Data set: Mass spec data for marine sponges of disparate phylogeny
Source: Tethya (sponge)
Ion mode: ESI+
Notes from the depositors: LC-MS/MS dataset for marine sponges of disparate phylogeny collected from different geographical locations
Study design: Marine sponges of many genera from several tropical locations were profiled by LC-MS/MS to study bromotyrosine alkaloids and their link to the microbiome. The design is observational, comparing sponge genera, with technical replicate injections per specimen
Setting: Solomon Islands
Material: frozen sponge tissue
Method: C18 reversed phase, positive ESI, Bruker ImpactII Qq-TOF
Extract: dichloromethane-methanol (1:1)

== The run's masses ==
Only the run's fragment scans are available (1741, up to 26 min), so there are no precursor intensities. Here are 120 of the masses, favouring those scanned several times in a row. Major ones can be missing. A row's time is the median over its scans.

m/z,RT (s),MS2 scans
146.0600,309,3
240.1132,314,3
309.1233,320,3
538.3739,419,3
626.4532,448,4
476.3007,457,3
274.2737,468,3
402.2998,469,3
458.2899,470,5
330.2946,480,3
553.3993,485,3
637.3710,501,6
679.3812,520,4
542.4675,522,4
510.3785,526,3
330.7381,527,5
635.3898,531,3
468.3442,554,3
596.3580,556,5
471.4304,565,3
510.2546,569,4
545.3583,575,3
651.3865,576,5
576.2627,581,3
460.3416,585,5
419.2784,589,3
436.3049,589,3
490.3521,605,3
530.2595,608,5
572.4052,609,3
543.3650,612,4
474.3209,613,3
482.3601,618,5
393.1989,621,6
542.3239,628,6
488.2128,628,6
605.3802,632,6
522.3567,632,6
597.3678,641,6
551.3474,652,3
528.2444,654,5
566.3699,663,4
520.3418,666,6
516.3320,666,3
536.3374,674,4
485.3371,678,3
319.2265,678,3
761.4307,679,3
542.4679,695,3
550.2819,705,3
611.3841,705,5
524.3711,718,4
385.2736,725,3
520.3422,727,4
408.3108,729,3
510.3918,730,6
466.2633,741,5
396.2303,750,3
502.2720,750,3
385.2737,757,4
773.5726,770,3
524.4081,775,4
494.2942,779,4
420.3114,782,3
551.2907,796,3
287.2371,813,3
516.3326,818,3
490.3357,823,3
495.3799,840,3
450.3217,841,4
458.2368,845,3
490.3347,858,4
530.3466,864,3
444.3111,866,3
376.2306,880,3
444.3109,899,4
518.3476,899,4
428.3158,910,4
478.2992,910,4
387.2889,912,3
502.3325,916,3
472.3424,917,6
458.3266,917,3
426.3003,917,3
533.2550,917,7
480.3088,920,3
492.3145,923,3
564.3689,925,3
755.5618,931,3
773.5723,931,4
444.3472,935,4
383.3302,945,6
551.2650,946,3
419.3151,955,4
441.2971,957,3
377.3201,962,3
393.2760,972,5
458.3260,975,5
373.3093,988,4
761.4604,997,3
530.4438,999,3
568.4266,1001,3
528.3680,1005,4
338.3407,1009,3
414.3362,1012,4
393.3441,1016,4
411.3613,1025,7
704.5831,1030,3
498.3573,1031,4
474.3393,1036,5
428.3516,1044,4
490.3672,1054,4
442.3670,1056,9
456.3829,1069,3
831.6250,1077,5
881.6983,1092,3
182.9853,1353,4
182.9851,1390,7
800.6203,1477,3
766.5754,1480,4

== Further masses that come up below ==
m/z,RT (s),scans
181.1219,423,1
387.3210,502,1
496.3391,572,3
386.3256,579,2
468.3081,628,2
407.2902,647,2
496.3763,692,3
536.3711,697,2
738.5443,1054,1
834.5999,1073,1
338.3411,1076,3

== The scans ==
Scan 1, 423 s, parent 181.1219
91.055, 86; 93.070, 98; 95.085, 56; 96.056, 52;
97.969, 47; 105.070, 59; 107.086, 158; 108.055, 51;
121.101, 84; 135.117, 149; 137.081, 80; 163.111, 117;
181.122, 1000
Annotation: [M+H]+ of C11H16O2, probably Dihydroactinidiolide, CC1(C)CCCC2(C)OC(=O)C=C12. Likely class: Benzofurans.
Possible structures for C11H16O2 [M+H]+ (probability): 76% Dihydroactinidiolide, CC1(C)CCCC2(C)OC(=O)C=C12; 24% not listed
Annotated peaks: 91.055 C7H7+ loss of C4H10O2; 93.070 C7H9+ loss of C4H8O2; 95.085 C7H11+ loss of C4H6O2; 105.070 C8H9+ loss of C3H8O2; 107.086 C8H11+ loss of C3H6O2; 163.111 C11H15O+ loss of H2O; 181.122 C11H17O2+ (precursor)

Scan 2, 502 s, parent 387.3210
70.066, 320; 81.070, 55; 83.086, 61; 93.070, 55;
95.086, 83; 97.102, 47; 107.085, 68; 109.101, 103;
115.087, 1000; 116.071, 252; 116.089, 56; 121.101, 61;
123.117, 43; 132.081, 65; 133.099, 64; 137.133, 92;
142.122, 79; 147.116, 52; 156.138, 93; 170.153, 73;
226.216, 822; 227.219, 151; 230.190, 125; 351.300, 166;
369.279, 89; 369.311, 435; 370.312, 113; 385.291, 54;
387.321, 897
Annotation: [M+H]+ of C21H42N2O4; a weak lead is 3-hydroxyhexadecanoyl ornithine, CCCCCCCCCCCCCC(O)CC(=O)NC(CCCN)C(=O)O or something close to it.
Possible structures for C21H42N2O4 [M+H]+ (probability): 27% 3-hydroxyhexadecanoyl ornithine, CCCCCCCCCCCCCC(O)CC(=O)NC(CCCN)C(=O)O; 73% not listed
Annotated peaks: 70.066 C4H8N+; 81.070 C6H9+; 83.086 C6H11+; 93.070 C7H9+; 95.086 C7H11+; 97.102 C7H13+; 107.085 C8H11+; 109.101 C8H13+; 115.087 C5H11N2O+; 116.071 C5H10NO2+; 132.081 C9H10N+; 142.122 C8H16NO+; 147.116 C11H15+; 156.138 C9H18NO+; 170.153 C10H20NO+; 226.216 C14H28NO+; 351.300 C21H39N2O2+ loss of 2 H2O; 369.311 C21H41N2O3+ loss of H2O; 387.321 C21H43N2O4+ (precursor)

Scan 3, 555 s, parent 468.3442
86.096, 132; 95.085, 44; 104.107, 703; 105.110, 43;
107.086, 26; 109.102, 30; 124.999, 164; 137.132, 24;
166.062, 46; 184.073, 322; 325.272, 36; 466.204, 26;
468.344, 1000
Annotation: Probably LPC O-15:0, C23H50NO6P, as [M+H]+.
Annotated peaks: 86.096 C5H12N+; 95.085 C7H11+; 104.107 C5H14NO+; 109.102 C8H13+; 124.999 C2H6O4P+; 166.062 C5H13NO3P+; 184.073 C5H15NO4P+; 325.272 C20H37O3+; 468.344 C23H51NO6P+ (precursor)

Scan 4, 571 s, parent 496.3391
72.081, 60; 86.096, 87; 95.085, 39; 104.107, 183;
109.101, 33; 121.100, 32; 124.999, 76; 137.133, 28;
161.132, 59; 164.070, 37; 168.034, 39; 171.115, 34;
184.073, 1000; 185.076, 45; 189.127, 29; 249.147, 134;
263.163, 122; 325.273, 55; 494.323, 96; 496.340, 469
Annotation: [M+H]+ of LPC 16:0, C24H50NO7P (rule-based lipid annotation).
Annotated peaks: 72.081 C4H10N+; 86.096 C5H12N+; 104.107 C5H14NO+; 124.999 C2H6O4P+; 161.132 C12H17+; 184.073 C5H15NO4P+; 249.147 C15H21O3+; 263.163 C16H23O3+; 325.273 C20H37O3+; 496.340 C24H51NO7P+ (precursor)

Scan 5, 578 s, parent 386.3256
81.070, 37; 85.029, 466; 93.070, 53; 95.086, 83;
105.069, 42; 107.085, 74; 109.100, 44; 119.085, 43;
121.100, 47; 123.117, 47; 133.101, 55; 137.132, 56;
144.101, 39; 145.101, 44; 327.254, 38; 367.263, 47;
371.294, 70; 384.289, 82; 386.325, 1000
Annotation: CAR 15:0, C22H43NO4, [M+H]+; acylcarnitine by its class-specific fragments.
Annotated peaks: 81.070 C6H9+; 85.029 C4H5O2+; 93.070 C7H9+; 95.086 C7H11+; 105.069 C8H9+; 107.085 C8H11+; 109.100 C8H13+; 119.085 C9H11+; 133.101 C10H13+; 144.101 C7H14NO2+; 145.101 C11H13+; 327.254 C19H35O4+ loss of C3H9N; 386.325 C22H44NO4+ (precursor)

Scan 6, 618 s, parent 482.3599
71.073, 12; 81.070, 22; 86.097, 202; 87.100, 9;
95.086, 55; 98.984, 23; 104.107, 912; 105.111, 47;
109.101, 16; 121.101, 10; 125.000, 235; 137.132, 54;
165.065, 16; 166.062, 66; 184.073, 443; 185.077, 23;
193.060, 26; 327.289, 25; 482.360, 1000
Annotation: [M+H]+ of LPC O-16:0, C24H52NO6P; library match, given at the level the spectrum supports. Belongs to ether lysophosphatidylcholine.
Annotated peaks: 86.097 C5H12N+; 98.984 H4O4P+; 104.107 C5H14NO+; 125.000 C2H6O4P+; 166.062 C5H13NO3P+; 184.073 C5H15NO4P+; 482.360 C24H53NO6P+ (precursor)

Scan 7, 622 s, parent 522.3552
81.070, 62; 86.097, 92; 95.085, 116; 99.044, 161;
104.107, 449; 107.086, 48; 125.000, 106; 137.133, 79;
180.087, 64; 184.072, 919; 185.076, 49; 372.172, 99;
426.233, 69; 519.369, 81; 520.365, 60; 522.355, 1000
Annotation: Fragments are those of a lysophosphatidylcholine. Mass fits LPC 18:1, C26H52NO7P, as [M+H]+.
Annotated peaks: 81.070 C6H9+; 86.097 C5H12N+; 95.085 C7H11+; 99.044 C5H7O2+; 104.107 C5H14NO+; 107.086 C8H11+; 125.000 C2H6O4P+; 184.072 C5H15NO4P+; 522.355 C26H53NO7P+ (precursor)

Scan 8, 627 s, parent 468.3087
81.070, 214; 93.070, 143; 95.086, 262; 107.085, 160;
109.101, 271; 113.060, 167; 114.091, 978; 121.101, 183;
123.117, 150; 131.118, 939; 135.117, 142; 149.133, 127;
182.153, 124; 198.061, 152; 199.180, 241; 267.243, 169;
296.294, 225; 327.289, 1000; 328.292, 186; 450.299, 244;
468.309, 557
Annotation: Level 3: LPE 17:0 | C22H46NO7P | [M+H]+. The spectrum gives chain length, not branching or attachment site.
Annotated peaks: 81.070 C6H9+; 93.070 C7H9+; 95.086 C7H11+; 107.085 C8H11+; 109.101 C8H13+; 113.060 C6H9O2+; 114.091 C6H12NO+; 149.133 C11H17+; 182.153 C11H20NO+; 296.294 C19H38NO+; 327.289 C20H39O3+; 450.299 C22H45NO6P+ loss of H2O; 468.309 C22H47NO7P+ (precursor)

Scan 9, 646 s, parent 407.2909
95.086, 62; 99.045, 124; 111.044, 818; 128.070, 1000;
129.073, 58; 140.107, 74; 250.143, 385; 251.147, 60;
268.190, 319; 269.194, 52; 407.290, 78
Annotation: [M+H]+ of C23H38N2O4, probably Ypaoamide B, COC(=CC(=O)N1C(=O)C=CC1CC(C)C)CCNC(=O)CCCCC(C)(C)C. Likely class: Carboxylic acids and derivatives.
Possible structures for C23H38N2O4 [M+H]+ (probability): 74% Ypaoamide B, COC(=CC(=O)N1C(=O)C=CC1CC(C)C)CCNC(=O)CCCCC(C)(C)C; 26% not listed
Annotated peaks: 95.086 C7H11+; 99.045 C5H7O2+; 111.044 C6H7O2+; 128.070 C6H10NO2+; 140.107 C8H14NO+; 250.143 C14H20NO3+; 268.190 C15H26NO3+; 407.290 C23H39N2O4+ (precursor)

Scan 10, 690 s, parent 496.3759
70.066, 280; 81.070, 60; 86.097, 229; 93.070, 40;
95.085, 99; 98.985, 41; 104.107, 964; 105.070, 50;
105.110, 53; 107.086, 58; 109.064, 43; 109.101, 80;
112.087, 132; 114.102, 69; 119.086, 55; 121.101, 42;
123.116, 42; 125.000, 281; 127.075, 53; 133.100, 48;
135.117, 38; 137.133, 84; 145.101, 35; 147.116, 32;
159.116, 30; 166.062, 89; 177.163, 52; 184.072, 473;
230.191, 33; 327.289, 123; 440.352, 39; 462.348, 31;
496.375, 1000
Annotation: Tentatively the lipid LPC O-17:0 (C25H54NO6P, [M+H]+). This scan alone may not settle the call.
Annotated peaks: 70.066 C4H8N+; 81.070 C6H9+; 86.097 C5H12N+; 93.070 C7H9+; 95.085 C7H11+; 98.985 H4O4P+; 104.107 C5H14NO+; 105.070 C8H9+; 107.086 C8H11+; 109.064 C7H9O+; 109.101 C8H13+; 119.086 C9H11+; 125.000 C2H6O4P+; 127.075 C7H11O2+; 133.100 C10H13+; 166.062 C5H13NO3P+; 177.163 C13H21+; 184.072 C5H15NO4P+; 327.289 C20H39O3+; 440.352 C22H51NO5P+ loss of C3H4O; 496.375 C25H55NO6P+ (precursor)

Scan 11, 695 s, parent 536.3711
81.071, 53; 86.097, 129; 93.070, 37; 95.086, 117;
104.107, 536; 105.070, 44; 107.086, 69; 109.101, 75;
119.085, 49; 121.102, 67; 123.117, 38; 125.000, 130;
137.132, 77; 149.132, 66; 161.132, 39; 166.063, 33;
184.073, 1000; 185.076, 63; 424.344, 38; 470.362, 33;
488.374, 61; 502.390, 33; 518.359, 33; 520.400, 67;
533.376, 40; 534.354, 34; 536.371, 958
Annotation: lysophosphatidylcholine; LPC 19:1; C27H54NO7P; [M+H]+.
Annotated peaks: 81.071 C6H9+; 86.097 C5H12N+; 95.086 C7H11+; 104.107 C5H14NO+; 105.070 C8H9+; 107.086 C8H11+; 109.101 C8H13+; 119.085 C9H11+; 125.000 C2H6O4P+; 149.132 C11H17+; 184.073 C5H15NO4P+; 536.371 C27H55NO7P+ (precursor)

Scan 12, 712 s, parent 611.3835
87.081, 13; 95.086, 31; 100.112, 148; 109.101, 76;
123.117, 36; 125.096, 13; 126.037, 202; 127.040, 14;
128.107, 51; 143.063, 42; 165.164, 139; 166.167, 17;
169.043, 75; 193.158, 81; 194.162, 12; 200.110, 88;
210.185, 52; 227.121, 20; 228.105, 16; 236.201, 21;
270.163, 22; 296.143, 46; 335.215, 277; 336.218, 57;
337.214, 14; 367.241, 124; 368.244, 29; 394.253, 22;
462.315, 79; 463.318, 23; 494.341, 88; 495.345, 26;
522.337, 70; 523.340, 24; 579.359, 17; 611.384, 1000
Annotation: [M+H]+ of C31H54N4O6S; probably CCCC(CCC(C)C1OC(=O)C(C)NC(=O)C(C(C)CC)N(C)C(=O)C2(C)CSC(=N2)C(C)NC(=O)C1(C)C)OC or a near isomer. Likely class: Peptidomimetics.
Annotated peaks: 87.081 C5H11O+; 95.086 C7H11+; 100.112 C6H14N+; 109.101 C8H13+; 125.096 C8H13O+; 126.037 C6H8NS+; 128.107 C7H14NO+; 143.063 C6H11N2S+; 165.164 C12H21+; 169.043 C7H9N2OS+; 193.158 C13H21O+; 200.110 C10H18NOS+; 210.185 C13H24NO+; 227.121 C11H19N2OS+; 228.105 C11H18NO2S+; 236.201 C15H26NO+; 270.163 C13H24N3OS+; 367.241 C20H35N2O2S+; 394.253 C21H36N3O2S+; 462.315 C26H44N3O2S+; 494.341 C27H48N3O3S+; 522.337 C28H48N3O4S+ loss of C3H7NO2; 579.359 C30H51N4O5S+ loss of CH4O; 611.384 C31H55N4O6S+ (precursor)

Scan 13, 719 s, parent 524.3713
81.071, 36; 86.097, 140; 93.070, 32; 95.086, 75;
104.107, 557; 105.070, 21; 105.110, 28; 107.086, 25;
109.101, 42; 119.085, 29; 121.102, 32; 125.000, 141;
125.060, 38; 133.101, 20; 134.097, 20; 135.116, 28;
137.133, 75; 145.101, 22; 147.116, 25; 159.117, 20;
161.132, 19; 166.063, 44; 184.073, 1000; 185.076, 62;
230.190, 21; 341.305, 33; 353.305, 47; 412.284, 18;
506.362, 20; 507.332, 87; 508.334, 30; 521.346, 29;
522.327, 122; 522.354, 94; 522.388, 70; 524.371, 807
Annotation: [M+H]+ of LPC 18:0, C26H54NO7P (rule-based lipid annotation).
Annotated peaks: 86.097 C5H12N+; 95.086 C7H11+; 104.107 C5H14NO+; 109.101 C8H13+; 125.000 C2H6O4P+; 166.063 C5H13NO3P+; 184.073 C5H15NO4P+; 353.305 C22H41O3+; 524.371 C26H55NO7P+ (precursor)

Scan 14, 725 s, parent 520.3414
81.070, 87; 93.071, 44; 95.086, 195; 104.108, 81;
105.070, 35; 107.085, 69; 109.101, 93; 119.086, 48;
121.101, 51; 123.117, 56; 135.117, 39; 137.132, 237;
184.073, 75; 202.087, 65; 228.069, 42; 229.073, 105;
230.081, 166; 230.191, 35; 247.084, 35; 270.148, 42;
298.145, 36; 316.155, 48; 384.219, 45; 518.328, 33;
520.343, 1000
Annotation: lysophosphatidylcholine; LPC 18:2; C26H50NO7P; [M+H]+.
Annotated peaks: 81.070 C6H9+; 93.071 C7H9+; 95.086 C7H11+; 104.108 C5H14NO+; 105.070 C8H9+; 107.085 C8H11+; 109.101 C8H13+; 119.086 C9H11+; 184.073 C5H15NO4P+; 202.087 C12H12NO2+; 230.081 C13H12NO3+; 230.191 C16H24N+; 270.148 C17H20NO2+; 520.343 C26H51NO7P+ (precursor)

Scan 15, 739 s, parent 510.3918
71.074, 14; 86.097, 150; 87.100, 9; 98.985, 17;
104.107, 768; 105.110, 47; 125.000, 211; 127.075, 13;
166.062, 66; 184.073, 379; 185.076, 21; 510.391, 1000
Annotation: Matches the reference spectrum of LPC O-18:0: C26H56NO6P, ion [M+H]+. Branching and the place of the chain on the backbone are not determined. Compound class: ether lysophosphatidylcholine.
Annotated peaks: 86.097 C5H12N+; 98.985 H4O4P+; 104.107 C5H14NO+; 125.000 C2H6O4P+; 166.062 C5H13NO3P+; 184.073 C5H15NO4P+; 510.391 C26H57NO6P+ (precursor)

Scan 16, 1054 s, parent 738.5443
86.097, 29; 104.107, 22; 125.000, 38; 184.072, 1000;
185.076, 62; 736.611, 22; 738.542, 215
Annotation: [M+H]+ of PC O-34:5, C42H76NO7P (rule-based lipid annotation).
Annotated peaks: 184.072 C5H15NO4P+; 738.542 C42H77NO7P+ (precursor)

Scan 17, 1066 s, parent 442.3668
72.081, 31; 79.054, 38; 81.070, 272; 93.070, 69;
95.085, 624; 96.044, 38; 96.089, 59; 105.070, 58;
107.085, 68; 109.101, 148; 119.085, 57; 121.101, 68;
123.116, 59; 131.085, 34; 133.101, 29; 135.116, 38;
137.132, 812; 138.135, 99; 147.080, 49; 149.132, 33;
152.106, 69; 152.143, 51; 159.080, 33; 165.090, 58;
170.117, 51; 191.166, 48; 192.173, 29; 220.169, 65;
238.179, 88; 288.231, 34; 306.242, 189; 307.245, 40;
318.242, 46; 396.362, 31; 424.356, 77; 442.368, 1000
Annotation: C29H48NO2+; most likely C29H47NO2 as [M+H]+. No structure assigned. Likely class: Prenol lipids.
Annotated peaks: 79.054 C6H7+; 81.070 C6H9+; 93.070 C7H9+; 95.085 C7H11+; 96.044 C5H6NO+; 105.070 C8H9+; 107.085 C8H11+; 109.101 C8H13+; 119.085 C9H11+; 131.085 C10H11+; 147.080 C10H11O+; 149.132 C11H17+; 152.106 C9H14NO+; 152.143 C10H18N+; 159.080 C11H11O+; 165.090 C10H13O2+; 170.117 C9H16NO2+; 220.169 C14H22NO+; 238.179 C14H24NO2+; 288.231 C19H30NO+; 306.242 C19H32NO2+; 318.242 C20H32NO2+; 424.356 C29H46NO+ loss of H2O; 442.368 C29H48NO2+ (precursor)

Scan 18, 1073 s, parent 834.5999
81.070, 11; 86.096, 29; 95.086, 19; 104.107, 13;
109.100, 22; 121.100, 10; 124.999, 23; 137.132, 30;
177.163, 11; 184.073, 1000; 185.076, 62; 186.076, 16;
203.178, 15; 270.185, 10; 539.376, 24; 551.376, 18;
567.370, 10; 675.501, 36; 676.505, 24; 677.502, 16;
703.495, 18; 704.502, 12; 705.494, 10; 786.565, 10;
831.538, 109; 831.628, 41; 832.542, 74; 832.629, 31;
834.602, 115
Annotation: Lipid: PC 40:6 (C48H84NO8P, [M+H]+).
Annotated peaks: 184.073 C5H15NO4P+; 834.602 C48H85NO8P+ (precursor)

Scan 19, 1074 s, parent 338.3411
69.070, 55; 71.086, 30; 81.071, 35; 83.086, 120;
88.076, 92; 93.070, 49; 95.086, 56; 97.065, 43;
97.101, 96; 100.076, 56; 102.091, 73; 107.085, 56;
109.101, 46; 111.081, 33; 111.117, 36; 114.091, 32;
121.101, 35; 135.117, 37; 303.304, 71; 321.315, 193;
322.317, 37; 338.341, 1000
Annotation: Tentative: FA 22:1 amide (C22H43NO, [M+H]+). Class: fatty acid amide.
Annotated peaks: 69.070 C5H9+; 71.086 C5H11+; 81.071 C6H9+; 83.086 C6H11+; 93.070 C7H9+; 95.086 C7H11+; 97.101 C7H13+; 100.076 C5H10NO+; 107.085 C8H11+; 109.101 C8H13+; 111.117 C8H15+; 114.091 C6H12NO+; 303.304 C22H39+ loss of H2O + NH3; 321.315 C22H41O+ loss of NH3; 338.341 C22H44NO+ (precursor)

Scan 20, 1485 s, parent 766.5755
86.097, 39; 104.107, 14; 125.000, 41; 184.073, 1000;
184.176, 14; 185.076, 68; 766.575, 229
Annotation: Level 3: PC O-36:5 | C44H80NO7P | [M+H]+.
Annotated peaks: 125.000 C2H6O4P+; 184.073 C5H15NO4P+; 766.575 C44H81NO7P+ (precursor)

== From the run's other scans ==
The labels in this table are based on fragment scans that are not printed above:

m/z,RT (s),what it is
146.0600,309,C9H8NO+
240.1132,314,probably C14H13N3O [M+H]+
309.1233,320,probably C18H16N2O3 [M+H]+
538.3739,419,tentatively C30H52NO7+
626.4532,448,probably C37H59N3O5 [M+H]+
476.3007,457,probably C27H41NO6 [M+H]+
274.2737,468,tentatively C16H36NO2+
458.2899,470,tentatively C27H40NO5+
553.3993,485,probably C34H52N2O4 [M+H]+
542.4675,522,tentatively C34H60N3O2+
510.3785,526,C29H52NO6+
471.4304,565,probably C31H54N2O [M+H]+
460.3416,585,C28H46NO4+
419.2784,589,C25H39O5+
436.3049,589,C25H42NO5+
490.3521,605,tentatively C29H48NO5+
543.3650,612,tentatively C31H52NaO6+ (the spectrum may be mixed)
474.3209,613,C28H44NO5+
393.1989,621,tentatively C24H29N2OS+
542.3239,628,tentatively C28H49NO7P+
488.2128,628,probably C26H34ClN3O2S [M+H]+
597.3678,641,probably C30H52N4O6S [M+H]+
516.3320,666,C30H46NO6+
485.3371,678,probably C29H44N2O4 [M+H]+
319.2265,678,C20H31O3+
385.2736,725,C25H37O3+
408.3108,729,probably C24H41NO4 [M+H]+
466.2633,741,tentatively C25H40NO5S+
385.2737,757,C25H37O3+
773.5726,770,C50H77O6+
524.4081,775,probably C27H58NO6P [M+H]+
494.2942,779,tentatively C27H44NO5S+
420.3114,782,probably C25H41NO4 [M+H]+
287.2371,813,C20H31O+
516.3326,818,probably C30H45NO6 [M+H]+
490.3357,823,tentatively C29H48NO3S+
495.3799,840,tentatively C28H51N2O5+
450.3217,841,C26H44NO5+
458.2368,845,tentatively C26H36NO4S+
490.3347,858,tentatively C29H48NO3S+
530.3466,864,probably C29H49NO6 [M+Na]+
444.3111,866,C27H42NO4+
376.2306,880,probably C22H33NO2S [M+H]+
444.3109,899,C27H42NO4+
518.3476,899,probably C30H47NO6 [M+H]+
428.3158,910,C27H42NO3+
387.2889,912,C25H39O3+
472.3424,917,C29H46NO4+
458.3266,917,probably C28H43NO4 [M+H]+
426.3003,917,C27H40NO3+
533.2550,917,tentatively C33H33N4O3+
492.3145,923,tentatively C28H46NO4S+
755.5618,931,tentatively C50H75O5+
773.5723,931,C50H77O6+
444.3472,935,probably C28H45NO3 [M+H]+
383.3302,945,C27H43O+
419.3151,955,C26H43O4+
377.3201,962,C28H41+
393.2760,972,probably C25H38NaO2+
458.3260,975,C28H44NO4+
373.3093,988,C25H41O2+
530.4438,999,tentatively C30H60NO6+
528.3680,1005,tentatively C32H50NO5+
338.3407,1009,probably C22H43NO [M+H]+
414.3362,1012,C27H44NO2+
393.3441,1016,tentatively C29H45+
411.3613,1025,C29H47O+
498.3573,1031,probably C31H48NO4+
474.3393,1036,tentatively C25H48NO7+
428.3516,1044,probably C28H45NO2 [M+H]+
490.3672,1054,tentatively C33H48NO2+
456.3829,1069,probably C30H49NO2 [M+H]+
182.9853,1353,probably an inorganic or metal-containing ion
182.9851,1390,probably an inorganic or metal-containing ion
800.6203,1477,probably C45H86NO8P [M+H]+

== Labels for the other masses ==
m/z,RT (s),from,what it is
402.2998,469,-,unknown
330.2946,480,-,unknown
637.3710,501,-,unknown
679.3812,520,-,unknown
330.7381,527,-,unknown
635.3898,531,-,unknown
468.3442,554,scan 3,"likely LPC O-15:0, C23H50NO6P [M+H]+"
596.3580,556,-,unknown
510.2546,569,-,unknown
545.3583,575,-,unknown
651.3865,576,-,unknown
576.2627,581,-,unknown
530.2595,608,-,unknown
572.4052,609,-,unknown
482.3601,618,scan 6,"putatively LPC O-16:0, C24H52NO6P [M+H]+"
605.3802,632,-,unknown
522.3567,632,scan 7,"LPC 18:1, C26H52NO7P [M+H]+"
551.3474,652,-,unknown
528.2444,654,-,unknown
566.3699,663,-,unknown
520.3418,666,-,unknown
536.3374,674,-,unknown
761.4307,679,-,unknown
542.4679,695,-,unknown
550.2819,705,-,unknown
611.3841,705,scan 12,"likely CCCC(CCC(C)C1OC(=O)C(C)NC(=O)C(C(C)CC)N(C)C(=O)C2(C)CSC(=N2)C(C)NC(=O)C1(C)C)OC or an isomer, C31H54N4O6S [M+H]+"
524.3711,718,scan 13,"LPC 18:0, C26H54NO7P [M+H]+"
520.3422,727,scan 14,"LPC 18:2, C26H50NO7P [M+H]+"
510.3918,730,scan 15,"putatively LPC O-18:0, C26H56NO6P [M+H]+"
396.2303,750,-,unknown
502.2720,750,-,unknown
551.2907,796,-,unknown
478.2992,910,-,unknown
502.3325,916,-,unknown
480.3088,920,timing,probably [M+Na]+ of the molecule that gives 458.3266 (C28H43NO4)
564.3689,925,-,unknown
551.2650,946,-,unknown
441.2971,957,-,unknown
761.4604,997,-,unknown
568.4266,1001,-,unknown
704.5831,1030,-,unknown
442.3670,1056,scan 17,probably C29H47NO2 [M+H]+
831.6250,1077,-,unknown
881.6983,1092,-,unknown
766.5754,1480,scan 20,"PC O-36:5, C44H80NO7P [M+H]+"
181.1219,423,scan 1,"likely Dihydroactinidiolide, C11H16O2 [M+H]+"
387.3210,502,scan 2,"tentatively 3-hydroxyhexadecanoyl ornithine or an isomer, C21H42N2O4 [M+H]+"
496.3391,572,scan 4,"LPC 16:0, C24H50NO7P [M+H]+"
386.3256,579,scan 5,"CAR 15:0, C22H43NO4 [M+H]+"
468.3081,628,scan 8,"LPE 17:0, C22H46NO7P [M+H]+"
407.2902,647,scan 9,"likely Ypaoamide B, C23H38N2O4 [M+H]+"
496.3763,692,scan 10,"tentatively LPC O-17:0, C25H54NO6P [M+H]+"
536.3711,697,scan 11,"LPC 19:1, C27H54NO7P [M+H]+"
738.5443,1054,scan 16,"PC O-34:5, C42H76NO7P [M+H]+"
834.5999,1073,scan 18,"PC 40:6, C48H84NO8P [M+H]+"
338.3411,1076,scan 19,"tentatively FA 22:1 amide or an isomer, C22H43NO [M+H]+, usually a lab contaminant"

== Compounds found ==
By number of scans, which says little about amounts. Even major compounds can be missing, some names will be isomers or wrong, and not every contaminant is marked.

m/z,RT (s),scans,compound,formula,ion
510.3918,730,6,putatively LPC O-18:0,C26H56NO6P,[M+H]+
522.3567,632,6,LPC 18:1,C26H52NO7P,[M+H]+
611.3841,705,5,likely CCCC(CCC(C)C1OC(=O)C(C)NC(=O)C(C(C)CC)N(C)C(=O)C2(C)CSC(=N2)C(C)NC(=O)C1(C)C)OC or an isomer,C31H54N4O6S,[M+H]+
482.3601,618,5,putatively LPC O-16:0,C24H52NO6P,[M+H]+
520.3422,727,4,LPC 18:2,C26H50NO7P,[M+H]+
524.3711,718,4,LPC 18:0,C26H54NO7P,[M+H]+
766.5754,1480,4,PC O-36:5,C44H80NO7P,[M+H]+
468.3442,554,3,likely LPC O-15:0,C23H50NO6P,[M+H]+
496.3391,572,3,LPC 16:0,C24H50NO7P,[M+H]+
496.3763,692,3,tentatively LPC O-17:0,C25H54NO6P,[M+H]+
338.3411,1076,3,"tentatively FA 22:1 amide or an isomer, usually a lab contaminant",C22H43NO,[M+H]+
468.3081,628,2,LPE 17:0,C22H46NO7P,[M+H]+
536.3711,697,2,LPC 19:1,C27H54NO7P,[M+H]+
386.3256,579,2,CAR 15:0,C22H43NO4,[M+H]+
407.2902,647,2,likely Ypaoamide B,C23H38N2O4,[M+H]+
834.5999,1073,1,PC 40:6,C48H84NO8P,[M+H]+
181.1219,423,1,likely Dihydroactinidiolide,C11H16O2,[M+H]+
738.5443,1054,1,PC O-34:5,C42H76NO7P,[M+H]+
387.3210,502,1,tentatively 3-hydroxyhexadecanoyl ornithine or an isomer,C21H42N2O4,[M+H]+